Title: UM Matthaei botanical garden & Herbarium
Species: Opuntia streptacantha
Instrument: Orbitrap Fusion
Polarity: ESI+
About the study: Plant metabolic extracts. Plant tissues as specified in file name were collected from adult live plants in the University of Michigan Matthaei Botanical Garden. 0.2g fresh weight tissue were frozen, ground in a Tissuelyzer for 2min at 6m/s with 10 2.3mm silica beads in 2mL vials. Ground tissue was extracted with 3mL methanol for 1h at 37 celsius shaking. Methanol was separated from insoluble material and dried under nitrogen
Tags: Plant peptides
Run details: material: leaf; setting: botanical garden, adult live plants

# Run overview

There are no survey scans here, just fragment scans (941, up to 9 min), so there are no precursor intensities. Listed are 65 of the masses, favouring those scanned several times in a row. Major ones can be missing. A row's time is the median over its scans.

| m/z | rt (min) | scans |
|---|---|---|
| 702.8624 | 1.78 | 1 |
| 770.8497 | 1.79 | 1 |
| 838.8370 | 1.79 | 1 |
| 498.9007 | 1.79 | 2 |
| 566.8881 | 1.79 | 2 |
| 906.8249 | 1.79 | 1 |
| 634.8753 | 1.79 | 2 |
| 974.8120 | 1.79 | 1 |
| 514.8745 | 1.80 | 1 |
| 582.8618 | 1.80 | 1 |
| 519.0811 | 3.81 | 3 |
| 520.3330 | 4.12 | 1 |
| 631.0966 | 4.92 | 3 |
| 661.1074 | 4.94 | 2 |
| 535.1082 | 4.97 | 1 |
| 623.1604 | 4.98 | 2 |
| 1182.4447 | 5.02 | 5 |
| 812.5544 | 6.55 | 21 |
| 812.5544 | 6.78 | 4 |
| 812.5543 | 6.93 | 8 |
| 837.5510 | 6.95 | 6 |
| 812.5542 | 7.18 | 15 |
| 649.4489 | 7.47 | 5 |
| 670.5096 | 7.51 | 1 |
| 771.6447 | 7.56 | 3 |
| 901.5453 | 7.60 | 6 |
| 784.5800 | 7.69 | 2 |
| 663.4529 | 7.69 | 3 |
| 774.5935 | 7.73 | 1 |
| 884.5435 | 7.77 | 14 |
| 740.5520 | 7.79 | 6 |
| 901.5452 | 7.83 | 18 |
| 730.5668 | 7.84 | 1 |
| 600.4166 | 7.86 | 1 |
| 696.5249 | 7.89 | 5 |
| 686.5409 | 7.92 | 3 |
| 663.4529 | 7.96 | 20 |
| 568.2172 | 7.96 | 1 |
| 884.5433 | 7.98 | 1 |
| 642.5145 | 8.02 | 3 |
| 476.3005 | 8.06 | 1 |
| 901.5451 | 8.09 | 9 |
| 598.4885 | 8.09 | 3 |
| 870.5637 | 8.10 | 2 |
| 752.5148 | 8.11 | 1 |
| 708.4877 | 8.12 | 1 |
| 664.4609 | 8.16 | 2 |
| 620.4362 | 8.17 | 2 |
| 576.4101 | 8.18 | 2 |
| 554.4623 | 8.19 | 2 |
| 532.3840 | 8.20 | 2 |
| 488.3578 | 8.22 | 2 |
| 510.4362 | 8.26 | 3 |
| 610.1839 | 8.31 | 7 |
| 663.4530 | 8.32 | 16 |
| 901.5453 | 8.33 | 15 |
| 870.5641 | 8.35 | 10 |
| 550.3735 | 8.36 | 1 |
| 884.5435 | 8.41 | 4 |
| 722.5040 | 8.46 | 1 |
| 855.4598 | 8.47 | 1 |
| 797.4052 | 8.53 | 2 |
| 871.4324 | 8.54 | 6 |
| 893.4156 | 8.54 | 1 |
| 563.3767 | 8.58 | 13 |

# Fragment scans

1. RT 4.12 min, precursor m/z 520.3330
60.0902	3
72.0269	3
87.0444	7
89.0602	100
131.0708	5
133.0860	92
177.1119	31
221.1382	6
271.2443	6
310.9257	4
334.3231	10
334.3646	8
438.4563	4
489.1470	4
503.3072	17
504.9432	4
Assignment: [M+NH4]+ of C22H46O12. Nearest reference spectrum undecaethylene glycol, OCCOCCOCCOCCOCCOCCOCCOCCOCCOCCOCCO; the fit is partial, so an isomer is as likely.
Peaks: 87.0444 C4H7O2+ | 89.0602 C4H9O2+ | 131.0708 C6H11O3+ | 133.0860 C6H13O3+ | 177.1119 C8H17O4+ | 221.1382 C10H21O5+ | 503.3072 C22H47O12+

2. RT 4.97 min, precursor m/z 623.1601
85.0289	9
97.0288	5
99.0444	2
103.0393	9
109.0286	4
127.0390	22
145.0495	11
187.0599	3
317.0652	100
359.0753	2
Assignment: [M+H]+ of C28H30O16; a weak lead is COc1cc(-c2oc3cc(O)cc(O)c3c(=O)c2OC2OC(COC(=O)CC(C)(O)CC(=O)O)C(O)C(O)C2O)ccc1O or something close to it. Estimated probability 0.53.
Chance of each structure for C28H30O16 [M+H]+: COc1cc(-c2oc3cc(O)cc(O)c3c(=O)c2OC2OC(COC(=O)CC(C)(O)CC(=O)O)C(O)C(O)C2O)ccc1O: 0.19 | other: 0.81
Peaks: 85.0289 C4H5O2+ | 97.0288 C5H5O2+ | 103.0393 C4H7O3+ | 127.0390 C6H7O3+ | 145.0495 C6H9O4+ | 317.0652 C16H13O7+

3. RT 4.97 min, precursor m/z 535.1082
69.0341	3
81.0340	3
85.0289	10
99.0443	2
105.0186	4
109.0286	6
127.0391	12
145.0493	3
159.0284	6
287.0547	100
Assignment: Likely UNII-Y21Y84KXUM, O=C(O)CC(=O)OCC1OC(Oc2c(-c3ccc(O)cc3)oc3cc(O)cc(O)c3c2=O)C(O)C(O)C1O or a close isomer (C24H22O14, [M+H]+). Estimated probability 0.76. Class: Flavonoids.
Peaks: 85.0289 C4H5O2+ | 109.0286 C6H5O2+ | 127.0391 C6H7O3+ | 159.0284 C6H7O5+ | 287.0547 C15H11O6+

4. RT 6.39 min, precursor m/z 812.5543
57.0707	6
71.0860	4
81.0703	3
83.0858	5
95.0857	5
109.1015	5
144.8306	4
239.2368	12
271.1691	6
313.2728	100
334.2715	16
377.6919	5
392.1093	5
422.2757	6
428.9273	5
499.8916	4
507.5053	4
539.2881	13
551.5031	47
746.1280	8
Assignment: Fragments are those of a sulfoquinovosyldiacylglycerol. Mass fits SQDG 16:0_16:0, C41H78O12S, as [M+NH4]+.
Peaks: 57.0707 C4H9+ | 83.0858 C6H11+ | 95.0857 C7H11+ | 109.1015 C8H13+ | 239.2368 C16H31O+ | 271.1691 C18H23O2+ | 313.2728 C19H37O3+ | 422.2757 C20H40NO8+ | 539.2881 C25H47O10S+ | 551.5031 C35H67O4+

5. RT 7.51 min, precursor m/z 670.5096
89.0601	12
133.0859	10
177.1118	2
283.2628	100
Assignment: [M+NH4]+ of C34H68O11; a weak lead is CCCCCCCCCCCCCCCC(=O)OCCOCCOCCOCCOCCOCCOCCOCCOCCO or something close to it. Estimated probability 0.70. Class: Fatty Acyls.
Peaks: 89.0601 C4H9O2+ | 133.0859 C6H13O3+ | 283.2628 C18H35O2+

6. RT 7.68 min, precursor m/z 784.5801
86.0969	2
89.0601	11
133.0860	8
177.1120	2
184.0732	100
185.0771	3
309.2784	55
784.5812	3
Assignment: A weak lead: PC O-36:4;O, C44H82NO8P, [M+H]+. Another ion of the same compound would help confirm this. Estimated probability 0.57.
Peaks: 184.0732 C5H15NO4P+ | 309.2784 C20H37O2+ | 784.5812 C44H83NO8P+ precursor

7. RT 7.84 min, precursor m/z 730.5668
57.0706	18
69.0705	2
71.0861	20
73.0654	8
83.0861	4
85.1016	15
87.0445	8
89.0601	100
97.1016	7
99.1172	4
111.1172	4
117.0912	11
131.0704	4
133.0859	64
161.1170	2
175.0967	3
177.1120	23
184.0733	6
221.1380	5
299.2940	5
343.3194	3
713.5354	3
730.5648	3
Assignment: [M+NH4]+ of C37H76O12; a weak lead is CCCCCCCCCCCCCCCOCCOCCOCCOCCOCCOCCOCCOCCOCCOCCOCCO or something close to it. Estimated probability 0.52. Class: Organooxygen compounds.
Peaks: 57.0706 C4H9+ | 71.0861 C5H11+ | 73.0654 C4H9O+ | 83.0861 C6H11+ | 85.1016 C6H13+ | 87.0445 C4H7O2+ | 89.0601 C4H9O2+ | 97.1016 C7H13+ | 111.1172 C8H15+ | 117.0912 C6H13O2+ | 131.0704 C6H11O3+ | 133.0859 C6H13O3+ | 177.1120 C8H17O4+ | 221.1380 C10H21O5+ | 299.2940 C19H39O2+ | 730.5648 C37H80NO12+ precursor

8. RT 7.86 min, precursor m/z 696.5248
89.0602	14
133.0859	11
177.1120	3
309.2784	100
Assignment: [M+NH4]+ of C36H70O11; a weak lead is CCCCCCCCC=CCCCCCCCC(=O)OCCOCCOCCOCCOCCOCCOCCOCCOCCO or something close to it. Estimated probability 0.64.
Peaks: 89.0602 C4H9O2+ | 133.0859 C6H13O3+ | 309.2784 C20H37O2+

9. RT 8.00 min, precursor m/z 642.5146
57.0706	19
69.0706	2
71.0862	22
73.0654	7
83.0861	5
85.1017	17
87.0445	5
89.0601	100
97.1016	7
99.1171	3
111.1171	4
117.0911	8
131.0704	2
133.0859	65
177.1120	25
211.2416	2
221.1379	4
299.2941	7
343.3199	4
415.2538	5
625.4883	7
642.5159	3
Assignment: [M+NH4]+ of C33H68O10; a weak lead is CCCCCCCCCCCCCCCOCCOCCOCCOCCOCCOCCOCCOCCOCCO or something close to it. Estimated probability 0.57. Class: Organooxygen compounds.
Peaks: 57.0706 C4H9+ | 71.0862 C5H11+ | 73.0654 C4H9O+ | 83.0861 C6H11+ | 85.1017 C6H13+ | 87.0445 C4H7O2+ | 89.0601 C4H9O2+ | 97.1016 C7H13+ | 111.1171 C8H15+ | 117.0911 C6H13O2+ | 133.0859 C6H13O3+ | 177.1120 C8H17O4+ | 221.1379 C10H21O5+ | 299.2941 C19H39O2+ | 415.2538 C18H39O10+ | 625.4883 C33H69O10+ | 642.5159 C33H72NO10+ precursor

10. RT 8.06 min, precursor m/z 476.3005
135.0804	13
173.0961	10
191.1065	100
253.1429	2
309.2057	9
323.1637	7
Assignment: Likely CCCCOCCOCC(O)COc1ccc(C(C)(C)c2ccc(OCC3CO3)cc2)cc1 (C27H38O6, [M+NH4]+). Estimated probability 0.78. Class: Benzene and substituted derivatives.
Chance of each structure for C27H38O6 [M+NH4]+: CCCCOCCOCC(O)COc1ccc(C(C)(C)c2ccc(OCC3CO3)cc2)cc1: 0.78 | other: 0.22
Peaks: 135.0804 C9H11O+ | 173.0961 C12H13O+ | 191.1065 C12H15O2+ | 309.2057 C18H29O4+

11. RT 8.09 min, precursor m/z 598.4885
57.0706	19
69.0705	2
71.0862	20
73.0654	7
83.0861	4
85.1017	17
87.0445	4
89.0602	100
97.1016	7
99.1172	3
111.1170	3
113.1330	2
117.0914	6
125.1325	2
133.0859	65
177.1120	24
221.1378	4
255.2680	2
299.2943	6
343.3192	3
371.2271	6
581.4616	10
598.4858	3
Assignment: [M+NH4]+ of C31H64O9; a weak lead is CCCCCCCCCCCCCCCOCCOCCOCCOCCOCCOCCOCCOCCO or something close to it. Estimated probability 0.67. Class: Organooxygen compounds.
Peaks: 57.0706 C4H9+ | 71.0862 C5H11+ | 73.0654 C4H9O+ | 83.0861 C6H11+ | 85.1017 C6H13+ | 87.0445 C4H7O2+ | 97.1016 C7H13+ | 117.0914 C6H13O2+ | 299.2943 C19H39O2+ | 371.2271 C16H35O9+ | 581.4616 C31H65O9+ | 598.4858 C31H68NO9+ precursor

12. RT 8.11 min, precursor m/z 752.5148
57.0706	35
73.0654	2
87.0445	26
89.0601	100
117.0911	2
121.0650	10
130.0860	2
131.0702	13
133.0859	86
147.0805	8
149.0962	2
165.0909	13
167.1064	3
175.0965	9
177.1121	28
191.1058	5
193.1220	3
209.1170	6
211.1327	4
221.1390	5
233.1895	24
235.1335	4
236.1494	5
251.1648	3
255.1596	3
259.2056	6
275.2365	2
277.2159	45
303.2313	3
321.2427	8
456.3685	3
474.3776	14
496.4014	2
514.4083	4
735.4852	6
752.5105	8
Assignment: Likely CC(C)(C)CC(C)(C)c1ccc(OCCOCCOCCOCCOCCOCCOCCOCCOCCOCCOCCOCCO)cc1 (C38H70O13, [M+NH4]+). Estimated probability 0.73. Class: Benzene and substituted derivatives.
Chance of each structure for C38H70O13 [M+NH4]+: CC(C)(C)CC(C)(C)c1ccc(OCCOCCOCCOCCOCCOCCOCCOCCOCCOCCOCCOCCO)cc1: 0.73 | CCCCCCCCc1ccc(OCCOCCOCCOCCOCCOCCOCCOCCOCCOCCOCCOCCO)cc1: 0.04 | other: 0.23
Peaks: 57.0706 C4H9+ | 87.0445 C4H7O2+ | 89.0601 C4H9O2+ | 121.0650 C8H9O+ | 131.0702 C6H11O3+ | 133.0859 C6H13O3+ | 147.0805 C10H11O+ | 165.0909 C10H13O2+ | 175.0965 C8H15O4+ | 177.1121 C8H17O4+ | 191.1058 C12H15O2+ | 209.1170 C12H17O3+ | 221.1390 C10H21O5+ | 233.1895 C16H25O+ | 235.1335 C14H19O3+ | 236.1494 C10H22NO5+ | 259.2056 C18H27O+ | 277.2159 C18H29O2+ | 321.2427 C20H33O3+ | 474.3776 C26H52NO6+ | 514.4083 C29H56NO6+ | 752.5105 C38H74NO13+ precursor

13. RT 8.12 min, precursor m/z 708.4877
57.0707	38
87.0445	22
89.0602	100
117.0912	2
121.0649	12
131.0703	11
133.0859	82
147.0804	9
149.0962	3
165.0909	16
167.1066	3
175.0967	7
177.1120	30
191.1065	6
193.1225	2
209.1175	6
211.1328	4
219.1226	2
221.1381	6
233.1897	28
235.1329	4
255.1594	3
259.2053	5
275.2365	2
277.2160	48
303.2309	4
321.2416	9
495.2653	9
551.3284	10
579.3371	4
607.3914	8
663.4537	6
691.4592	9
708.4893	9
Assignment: Tentatively Octoxynol-11, CC(C)(C)CC(C)(C)c1ccc(OCCOCCOCCOCCOCCOCCOCCOCCOCCOCCOCCO)cc1 (C36H66O12, [M+NH4]+). Estimated probability 0.57.
Chance of each structure for C36H66O12 [M+NH4]+: Octoxynol-11, CC(C)(C)CC(C)(C)c1ccc(OCCOCCOCCOCCOCCOCCOCCOCCOCCOCCOCCO)cc1: 0.57 | CCCCCCCCc1ccc(OCCOCCOCCOCCOCCOCCOCCOCCOCCOCCOCCO)cc1: 0.08 | other: 0.35
Peaks: 57.0707 C4H9+ | 87.0445 C4H7O2+ | 89.0602 C4H9O2+ | 121.0649 C8H9O+ | 131.0703 C6H11O3+ | 133.0859 C6H13O3+ | 147.0804 C10H11O+ | 165.0909 C10H13O2+ | 175.0967 C8H15O4+ | 177.1120 C8H17O4+ | 191.1065 C12H15O2+ | 209.1175 C12H17O3+ | 221.1381 C10H21O5+ | 233.1897 C16H25O+ | 259.2053 C18H27O+ | 277.2160 C18H29O2+ | 321.2416 C20H33O3+ | 708.4893 C36H70NO12+ precursor

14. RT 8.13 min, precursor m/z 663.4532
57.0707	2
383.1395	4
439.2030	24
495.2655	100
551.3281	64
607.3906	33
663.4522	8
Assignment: [M+H]+, C42H63O4P, CC(C)(C)c1ccc(OP(=O)(Oc2ccc(C(C)(C)C)cc2C(C)(C)C)Oc2ccc(C(C)(C)C)cc2C(C)(C)C)c(C(C)(C)C)c1, Tris(2,4-di-tert-butylphenyl)phosphate [level 2].
Peaks: 383.1395 C22H24O4P+ | 439.2030 C26H32O4P+ | 495.2655 C30H40O4P+ | 551.3281 C34H48O4P+ | 607.3906 C38H56O4P+ | 663.4522 C42H64O4P+ precursor

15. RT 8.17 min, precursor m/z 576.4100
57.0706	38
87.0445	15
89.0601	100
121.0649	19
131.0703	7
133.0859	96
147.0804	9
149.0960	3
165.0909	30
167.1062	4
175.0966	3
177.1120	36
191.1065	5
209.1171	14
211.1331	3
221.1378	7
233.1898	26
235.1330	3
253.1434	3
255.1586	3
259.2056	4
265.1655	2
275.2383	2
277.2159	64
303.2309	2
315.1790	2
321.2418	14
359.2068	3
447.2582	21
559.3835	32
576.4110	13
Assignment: Tentatively Anapoe-X-114, CC(C)(C)CC(C)(C)c1ccc(OCCOCCOCCOCCOCCOCCOCCOCCO)cc1 (C30H54O9, [M+NH4]+). Estimated probability 0.54.
Chance of each structure for C30H54O9 [M+NH4]+: Anapoe-X-114, CC(C)(C)CC(C)(C)c1ccc(OCCOCCOCCOCCOCCOCCOCCOCCO)cc1: 0.54 | CCCCCCCCc1ccc(OCCOCCOCCOCCOCCOCCOCCOCCO)cc1: 0.11 | other: 0.35
Peaks: 57.0706 C4H9+ | 87.0445 C4H7O2+ | 89.0601 C4H9O2+ | 121.0649 C8H9O+ | 131.0703 C6H11O3+ | 133.0859 C6H13O3+ | 147.0804 C10H11O+ | 165.0909 C10H13O2+ | 177.1120 C8H17O4+ | 191.1065 C12H15O2+ | 209.1171 C12H17O3+ | 221.1378 C10H21O5+ | 233.1898 C16H25O+ | 259.2056 C18H27O+ | 277.2159 C18H29O2+ | 447.2582 C22H39O9+ | 559.3835 C30H55O9+ | 576.4110 C30H58NO9+ precursor

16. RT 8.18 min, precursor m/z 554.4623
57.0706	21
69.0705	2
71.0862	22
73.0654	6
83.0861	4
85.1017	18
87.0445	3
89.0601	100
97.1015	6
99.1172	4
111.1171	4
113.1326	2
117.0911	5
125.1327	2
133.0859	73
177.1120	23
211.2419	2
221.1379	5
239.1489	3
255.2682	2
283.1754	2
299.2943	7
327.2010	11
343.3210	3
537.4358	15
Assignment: [M+NH4]+ of C29H60O8; a weak lead is CCCCCCCCCCCCCCCOCCOCCOCCOCCOCCOCCOCCO or something close to it. Estimated probability 0.65.
Peaks: 57.0706 C4H9+ | 71.0862 C5H11+ | 73.0654 C4H9O+ | 85.1017 C6H13+ | 97.1015 C7H13+ | 117.0911 C6H13O2+ | 299.2943 C19H39O2+ | 327.2010 C14H31O8+ | 537.4358 C29H61O8+

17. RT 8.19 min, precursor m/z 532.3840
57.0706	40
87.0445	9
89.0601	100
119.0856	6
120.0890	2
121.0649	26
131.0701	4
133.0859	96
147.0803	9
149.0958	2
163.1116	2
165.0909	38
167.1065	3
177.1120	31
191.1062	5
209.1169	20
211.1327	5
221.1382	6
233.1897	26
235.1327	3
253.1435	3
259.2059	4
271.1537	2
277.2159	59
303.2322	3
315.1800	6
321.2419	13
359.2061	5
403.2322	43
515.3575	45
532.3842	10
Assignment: Likely CC(C)(C)CC(C)(C)c1ccc(OCCOCCOCCOCCOCCOCCOCCO)cc1 (C28H50O8, [M+NH4]+). Estimated probability 0.79. Class: Benzene and substituted derivatives.
Chance of each structure for C28H50O8 [M+NH4]+: CC(C)(C)CC(C)(C)c1ccc(OCCOCCOCCOCCOCCOCCOCCO)cc1: 0.79 | other: 0.21
Peaks: 57.0706 C4H9+ | 87.0445 C4H7O2+ | 119.0856 C9H11+ | 121.0649 C8H9O+ | 147.0803 C10H11O+ | 165.0909 C10H13O2+ | 191.1062 C12H15O2+ | 209.1169 C12H17O3+ | 211.1327 C12H19O3+ | 233.1897 C16H25O+ | 277.2159 C18H29O2+ | 315.1800 C16H27O6+ | 359.2061 C18H31O7+ | 403.2322 C20H35O8+ | 515.3575 C28H51O8+ | 532.3842 C28H54NO8+ precursor

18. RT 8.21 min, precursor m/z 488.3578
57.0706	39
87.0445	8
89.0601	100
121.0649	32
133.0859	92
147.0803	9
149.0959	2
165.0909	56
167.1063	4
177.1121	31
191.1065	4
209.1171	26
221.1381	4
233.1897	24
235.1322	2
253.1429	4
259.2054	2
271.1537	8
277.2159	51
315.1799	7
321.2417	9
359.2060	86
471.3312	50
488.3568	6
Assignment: Likely CC(C)(C)CC(C)(C)c1ccc(OCCOCCOCCOCCOCCOCCO)cc1 (C26H46O7, [M+NH4]+). Estimated probability 0.78. Class: Benzene and substituted derivatives.
Chance of each structure for C26H46O7 [M+NH4]+: CC(C)(C)CC(C)(C)c1ccc(OCCOCCOCCOCCOCCOCCO)cc1: 0.78 | other: 0.22
Peaks: 57.0706 C4H9+ | 87.0445 C4H7O2+ | 121.0649 C8H9O+ | 147.0803 C10H11O+ | 165.0909 C10H13O2+ | 167.1063 C10H15O2+ | 209.1171 C12H17O3+ | 233.1897 C16H25O+ | 271.1537 C14H23O5+ | 315.1799 C16H27O6+ | 359.2060 C18H31O7+ | 471.3312 C26H47O7+ | 488.3568 C26H50NO7+ precursor

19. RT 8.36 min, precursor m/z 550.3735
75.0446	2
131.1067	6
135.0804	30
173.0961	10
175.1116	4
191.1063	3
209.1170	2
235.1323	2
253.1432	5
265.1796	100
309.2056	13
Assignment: Tentatively CCCCOCCOCC(O)COc1ccc(C(C)(C)c2ccc(OCC(O)COCCCC)cc2)cc1 (C31H48O7, [M+NH4]+). Estimated probability 0.65.
Chance of each structure for C31H48O7 [M+NH4]+: CCCCOCCOCC(O)COc1ccc(C(C)(C)c2ccc(OCC(O)COCCCC)cc2)cc1: 0.65 | CC(C)COCCOCC(O)COc1ccc(C(C)(C)c2ccc(OCC(O)COCC(C)C)cc2)cc1 (in silico): 0.03 | other: 0.32
Peaks: 131.1067 C7H15O2+ | 135.0804 C9H11O+ | 173.0961 C12H13O+ | 253.1432 C14H21O4+ | 265.1796 C16H25O3+ | 309.2056 C18H29O4+

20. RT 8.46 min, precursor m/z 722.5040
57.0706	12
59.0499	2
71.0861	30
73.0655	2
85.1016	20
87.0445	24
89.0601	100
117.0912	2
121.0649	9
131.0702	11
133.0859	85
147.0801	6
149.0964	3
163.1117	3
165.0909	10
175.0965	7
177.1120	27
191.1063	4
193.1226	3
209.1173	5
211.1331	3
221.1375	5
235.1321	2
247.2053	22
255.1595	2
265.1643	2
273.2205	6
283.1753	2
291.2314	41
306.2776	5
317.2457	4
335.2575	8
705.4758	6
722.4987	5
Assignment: [M+NH4]+ of C37H68O12; a weak lead is CCCCCCCCCc1ccc(OCCOCCOCCOCCOCCOCCOCCOCCOCCOCCOCCO)cc1 or something close to it. Estimated probability 0.52. Class: Phenol ethers.
Chance of each structure for C37H68O12 [M+NH4]+: CCCCCCCCCc1ccc(OCCOCCOCCOCCOCCOCCOCCOCCOCCOCCOCCO)cc1: 0.37 | CCCCCCC(C)(C)c1ccc(OCCOCCOCCOCCOCCOCCOCCOCCOCCOCCOCCO)cc1: 0.11 | CCC(C)CCC(CC)c1ccc(OCCOCCOCCOCCOCCOCCOCCOCCOCCOCCOCCO)cc1: 0.06 | other: 0.46
Peaks: 57.0706 C4H9+ | 71.0861 C5H11+ | 85.1016 C6H13+ | 87.0445 C4H7O2+ | 89.0601 C4H9O2+ | 121.0649 C8H9O+ | 131.0702 C6H11O3+ | 133.0859 C6H13O3+ | 147.0801 C10H11O+ | 165.0909 C10H13O2+ | 175.0965 C8H15O4+ | 177.1120 C8H17O4+ | 191.1063 C12H15O2+ | 209.1173 C12H17O3+ | 221.1375 C10H21O5+ | 247.2053 C17H27O+ | 273.2205 C19H29O+ | 291.2314 C19H31O2+ | 335.2575 C21H35O3+ | 705.4758 C37H69O12+ | 722.4987 C37H72NO12+ precursor

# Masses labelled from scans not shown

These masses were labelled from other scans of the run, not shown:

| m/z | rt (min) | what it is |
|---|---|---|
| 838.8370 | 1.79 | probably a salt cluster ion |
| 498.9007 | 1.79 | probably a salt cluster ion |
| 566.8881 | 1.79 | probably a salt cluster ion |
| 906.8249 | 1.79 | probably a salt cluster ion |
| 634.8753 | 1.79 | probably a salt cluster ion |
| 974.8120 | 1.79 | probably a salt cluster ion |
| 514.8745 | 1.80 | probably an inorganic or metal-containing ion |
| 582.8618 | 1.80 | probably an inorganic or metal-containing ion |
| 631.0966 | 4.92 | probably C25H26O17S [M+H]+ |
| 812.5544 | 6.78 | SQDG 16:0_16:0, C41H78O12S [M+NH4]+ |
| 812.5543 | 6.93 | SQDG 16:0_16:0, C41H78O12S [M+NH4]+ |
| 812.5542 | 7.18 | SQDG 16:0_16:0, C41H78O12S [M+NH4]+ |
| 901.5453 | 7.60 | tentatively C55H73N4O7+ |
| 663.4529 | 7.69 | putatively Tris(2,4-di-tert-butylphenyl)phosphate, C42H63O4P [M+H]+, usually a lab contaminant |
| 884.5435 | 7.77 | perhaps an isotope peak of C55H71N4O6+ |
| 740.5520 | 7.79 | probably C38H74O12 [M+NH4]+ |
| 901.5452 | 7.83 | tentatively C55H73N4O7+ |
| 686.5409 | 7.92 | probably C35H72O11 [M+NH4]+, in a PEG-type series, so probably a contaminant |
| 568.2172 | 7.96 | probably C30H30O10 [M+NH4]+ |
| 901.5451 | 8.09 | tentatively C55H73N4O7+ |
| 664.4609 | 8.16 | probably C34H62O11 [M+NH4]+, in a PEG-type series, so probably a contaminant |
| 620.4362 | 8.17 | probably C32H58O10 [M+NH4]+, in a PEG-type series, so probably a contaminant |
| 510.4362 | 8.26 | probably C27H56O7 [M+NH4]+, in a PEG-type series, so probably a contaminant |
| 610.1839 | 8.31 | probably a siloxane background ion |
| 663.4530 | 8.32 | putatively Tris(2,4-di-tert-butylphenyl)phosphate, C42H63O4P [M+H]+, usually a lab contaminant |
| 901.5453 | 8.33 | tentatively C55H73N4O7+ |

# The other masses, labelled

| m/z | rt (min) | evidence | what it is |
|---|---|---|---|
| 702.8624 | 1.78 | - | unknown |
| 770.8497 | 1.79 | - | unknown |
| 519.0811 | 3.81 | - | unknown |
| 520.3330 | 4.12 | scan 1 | tentatively undecaethylene glycol or an isomer, C22H46O12 [M+NH4]+, usually a lab contaminant |
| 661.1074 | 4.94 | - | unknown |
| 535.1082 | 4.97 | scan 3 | likely UNII-Y21Y84KXUM or an isomer, C24H22O14 [M+H]+ |
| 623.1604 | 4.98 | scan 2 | tentatively COc1cc(-c2oc3cc(O)cc(O)c3c(=O)c2OC2OC(COC(=O)CC(C)(O)CC(=O)O)C(O)C(O)C2O)ccc1O or an isomer, C28H30O16 [M+H]+ |
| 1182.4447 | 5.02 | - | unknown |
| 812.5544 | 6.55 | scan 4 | SQDG 16:0_16:0, C41H78O12S [M+NH4]+ |
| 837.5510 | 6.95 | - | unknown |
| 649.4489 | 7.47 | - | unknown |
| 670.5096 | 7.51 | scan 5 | tentatively CCCCCCCCCCCCCCCC(=O)OCCOCCOCCOCCOCCOCCOCCOCCOCCO or an isomer, C34H68O11 [M+NH4]+, usually a lab contaminant |
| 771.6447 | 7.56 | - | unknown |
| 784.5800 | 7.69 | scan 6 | tentatively PC O-36:4;O, C44H82NO8P [M+H]+ |
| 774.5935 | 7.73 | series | probably an ethoxylated polymer, one of a series 44.026 Da apart in neutral mass |
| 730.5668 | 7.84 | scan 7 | tentatively CCCCCCCCCCCCCCCOCCOCCOCCOCCOCCOCCOCCOCCOCCOCCOCCO or an isomer, C37H76O12 [M+NH4]+, usually a lab contaminant |
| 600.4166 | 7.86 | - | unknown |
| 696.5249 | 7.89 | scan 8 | tentatively CCCCCCCCC=CCCCCCCCC(=O)OCCOCCOCCOCCOCCOCCOCCOCCOCCO or an isomer, C36H70O11 [M+NH4]+, usually a lab contaminant |
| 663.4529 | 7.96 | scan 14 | putatively Tris(2,4-di-tert-butylphenyl)phosphate, C42H63O4P [M+H]+, usually a lab contaminant |
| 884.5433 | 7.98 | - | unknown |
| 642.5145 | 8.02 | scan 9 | tentatively CCCCCCCCCCCCCCCOCCOCCOCCOCCOCCOCCOCCOCCOCCO or an isomer, C33H68O10 [M+NH4]+, usually a lab contaminant |
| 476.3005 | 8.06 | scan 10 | likely CCCCOCCOCC(O)COc1ccc(C(C)(C)c2ccc(OCC3CO3)cc2)cc1, C27H38O6 [M+NH4]+, usually a lab contaminant |
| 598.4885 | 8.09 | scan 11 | tentatively CCCCCCCCCCCCCCCOCCOCCOCCOCCOCCOCCOCCOCCO or an isomer, C31H64O9 [M+NH4]+, usually a lab contaminant |
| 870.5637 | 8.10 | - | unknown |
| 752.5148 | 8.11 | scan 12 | likely CC(C)(C)CC(C)(C)c1ccc(OCCOCCOCCOCCOCCOCCOCCOCCOCCOCCOCCOCCO)cc1, C38H70O13 [M+NH4]+, usually a lab contaminant |
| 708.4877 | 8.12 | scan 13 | tentatively Octoxynol-11, C36H66O12 [M+NH4]+, usually a lab contaminant |
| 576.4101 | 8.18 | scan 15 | tentatively Anapoe-X-114, C30H54O9 [M+NH4]+, usually a lab contaminant |
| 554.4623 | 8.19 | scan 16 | tentatively CCCCCCCCCCCCCCCOCCOCCOCCOCCOCCOCCOCCO or an isomer, C29H60O8 [M+NH4]+, usually a lab contaminant |
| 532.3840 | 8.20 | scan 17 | likely CC(C)(C)CC(C)(C)c1ccc(OCCOCCOCCOCCOCCOCCOCCO)cc1, C28H50O8 [M+NH4]+, usually a lab contaminant |
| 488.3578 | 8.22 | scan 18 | likely CC(C)(C)CC(C)(C)c1ccc(OCCOCCOCCOCCOCCOCCO)cc1, C26H46O7 [M+NH4]+, usually a lab contaminant |
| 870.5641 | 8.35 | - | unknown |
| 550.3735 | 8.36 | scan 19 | tentatively CCCCOCCOCC(O)COc1ccc(C(C)(C)c2ccc(OCC(O)COCCCC)cc2)cc1, C31H48O7 [M+NH4]+, usually a lab contaminant |
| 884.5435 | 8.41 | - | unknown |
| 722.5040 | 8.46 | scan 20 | tentatively CCCCCCCCCc1ccc(OCCOCCOCCOCCOCCOCCOCCOCCOCCOCCOCCO)cc1 or an isomer, C37H68O12 [M+NH4]+, usually a lab contaminant |
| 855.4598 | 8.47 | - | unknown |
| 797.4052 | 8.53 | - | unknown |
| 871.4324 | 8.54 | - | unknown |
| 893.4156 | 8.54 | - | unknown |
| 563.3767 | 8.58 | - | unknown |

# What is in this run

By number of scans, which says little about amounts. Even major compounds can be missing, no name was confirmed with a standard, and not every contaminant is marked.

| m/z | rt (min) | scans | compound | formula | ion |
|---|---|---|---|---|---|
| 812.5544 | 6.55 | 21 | SQDG 16:0_16:0 | C41H78O12S | [M+NH4]+ |
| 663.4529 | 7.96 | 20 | putatively Tris(2,4-di-tert-butylphenyl)phosphate, usually a lab contaminant | C42H63O4P | [M+H]+ |
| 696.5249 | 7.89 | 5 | tentatively CCCCCCCCC=CCCCCCCCC(=O)OCCOCCOCCOCCOCCOCCOCCOCCOCCO or an isomer, usually a lab contaminant | C36H70O11 | [M+NH4]+ |
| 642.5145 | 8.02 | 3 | tentatively CCCCCCCCCCCCCCCOCCOCCOCCOCCOCCOCCOCCOCCOCCO or an isomer, usually a lab contaminant | C33H68O10 | [M+NH4]+ |
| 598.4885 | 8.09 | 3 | tentatively CCCCCCCCCCCCCCCOCCOCCOCCOCCOCCOCCOCCOCCO or an isomer, usually a lab contaminant | C31H64O9 | [M+NH4]+ |
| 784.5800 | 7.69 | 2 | tentatively PC O-36:4;O | C44H82NO8P | [M+H]+ |
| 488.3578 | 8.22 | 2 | likely CC(C)(C)CC(C)(C)c1ccc(OCCOCCOCCOCCOCCOCCO)cc1, usually a lab contaminant | C26H46O7 | [M+NH4]+ |
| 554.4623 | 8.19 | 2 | tentatively CCCCCCCCCCCCCCCOCCOCCOCCOCCOCCOCCOCCO or an isomer, usually a lab contaminant | C29H60O8 | [M+NH4]+ |
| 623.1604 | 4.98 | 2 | tentatively COc1cc(-c2oc3cc(O)cc(O)c3c(=O)c2OC2OC(COC(=O)CC(C)(O)CC(=O)O)C(O)C(O)C2O)ccc1O or an isomer | C28H30O16 | [M+H]+ |
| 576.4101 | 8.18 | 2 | tentatively Anapoe-X-114, usually a lab contaminant | C30H54O9 | [M+NH4]+ |
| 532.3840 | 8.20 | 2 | likely CC(C)(C)CC(C)(C)c1ccc(OCCOCCOCCOCCOCCOCCOCCO)cc1, usually a lab contaminant | C28H50O8 | [M+NH4]+ |
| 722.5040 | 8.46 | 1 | tentatively CCCCCCCCCc1ccc(OCCOCCOCCOCCOCCOCCOCCOCCOCCOCCOCCO)cc1 or an isomer, usually a lab contaminant | C37H68O12 | [M+NH4]+ |
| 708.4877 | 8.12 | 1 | tentatively Octoxynol-11, usually a lab contaminant | C36H66O12 | [M+NH4]+ |
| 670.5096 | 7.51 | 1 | tentatively CCCCCCCCCCCCCCCC(=O)OCCOCCOCCOCCOCCOCCOCCOCCOCCO or an isomer, usually a lab contaminant | C34H68O11 | [M+NH4]+ |
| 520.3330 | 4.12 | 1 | tentatively undecaethylene glycol or an isomer, usually a lab contaminant | C22H46O12 | [M+NH4]+ |
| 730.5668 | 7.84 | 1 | tentatively CCCCCCCCCCCCCCCOCCOCCOCCOCCOCCOCCOCCOCCOCCOCCOCCO or an isomer, usually a lab contaminant | C37H76O12 | [M+NH4]+ |
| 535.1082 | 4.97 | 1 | likely UNII-Y21Y84KXUM or an isomer | C24H22O14 | [M+H]+ |
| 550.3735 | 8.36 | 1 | tentatively CCCCOCCOCC(O)COc1ccc(C(C)(C)c2ccc(OCC(O)COCCCC)cc2)cc1, usually a lab contaminant | C31H48O7 | [M+NH4]+ |
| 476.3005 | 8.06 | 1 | likely CCCCOCCOCC(O)COc1ccc(C(C)(C)c2ccc(OCC3CO3)cc2)cc1, usually a lab contaminant | C27H38O6 | [M+NH4]+ |
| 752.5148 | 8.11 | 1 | likely CC(C)(C)CC(C)(C)c1ccc(OCCOCCOCCOCCOCCOCCOCCOCCOCCOCCOCCOCCO)cc1, usually a lab contaminant | C38H70O13 | [M+NH4]+ |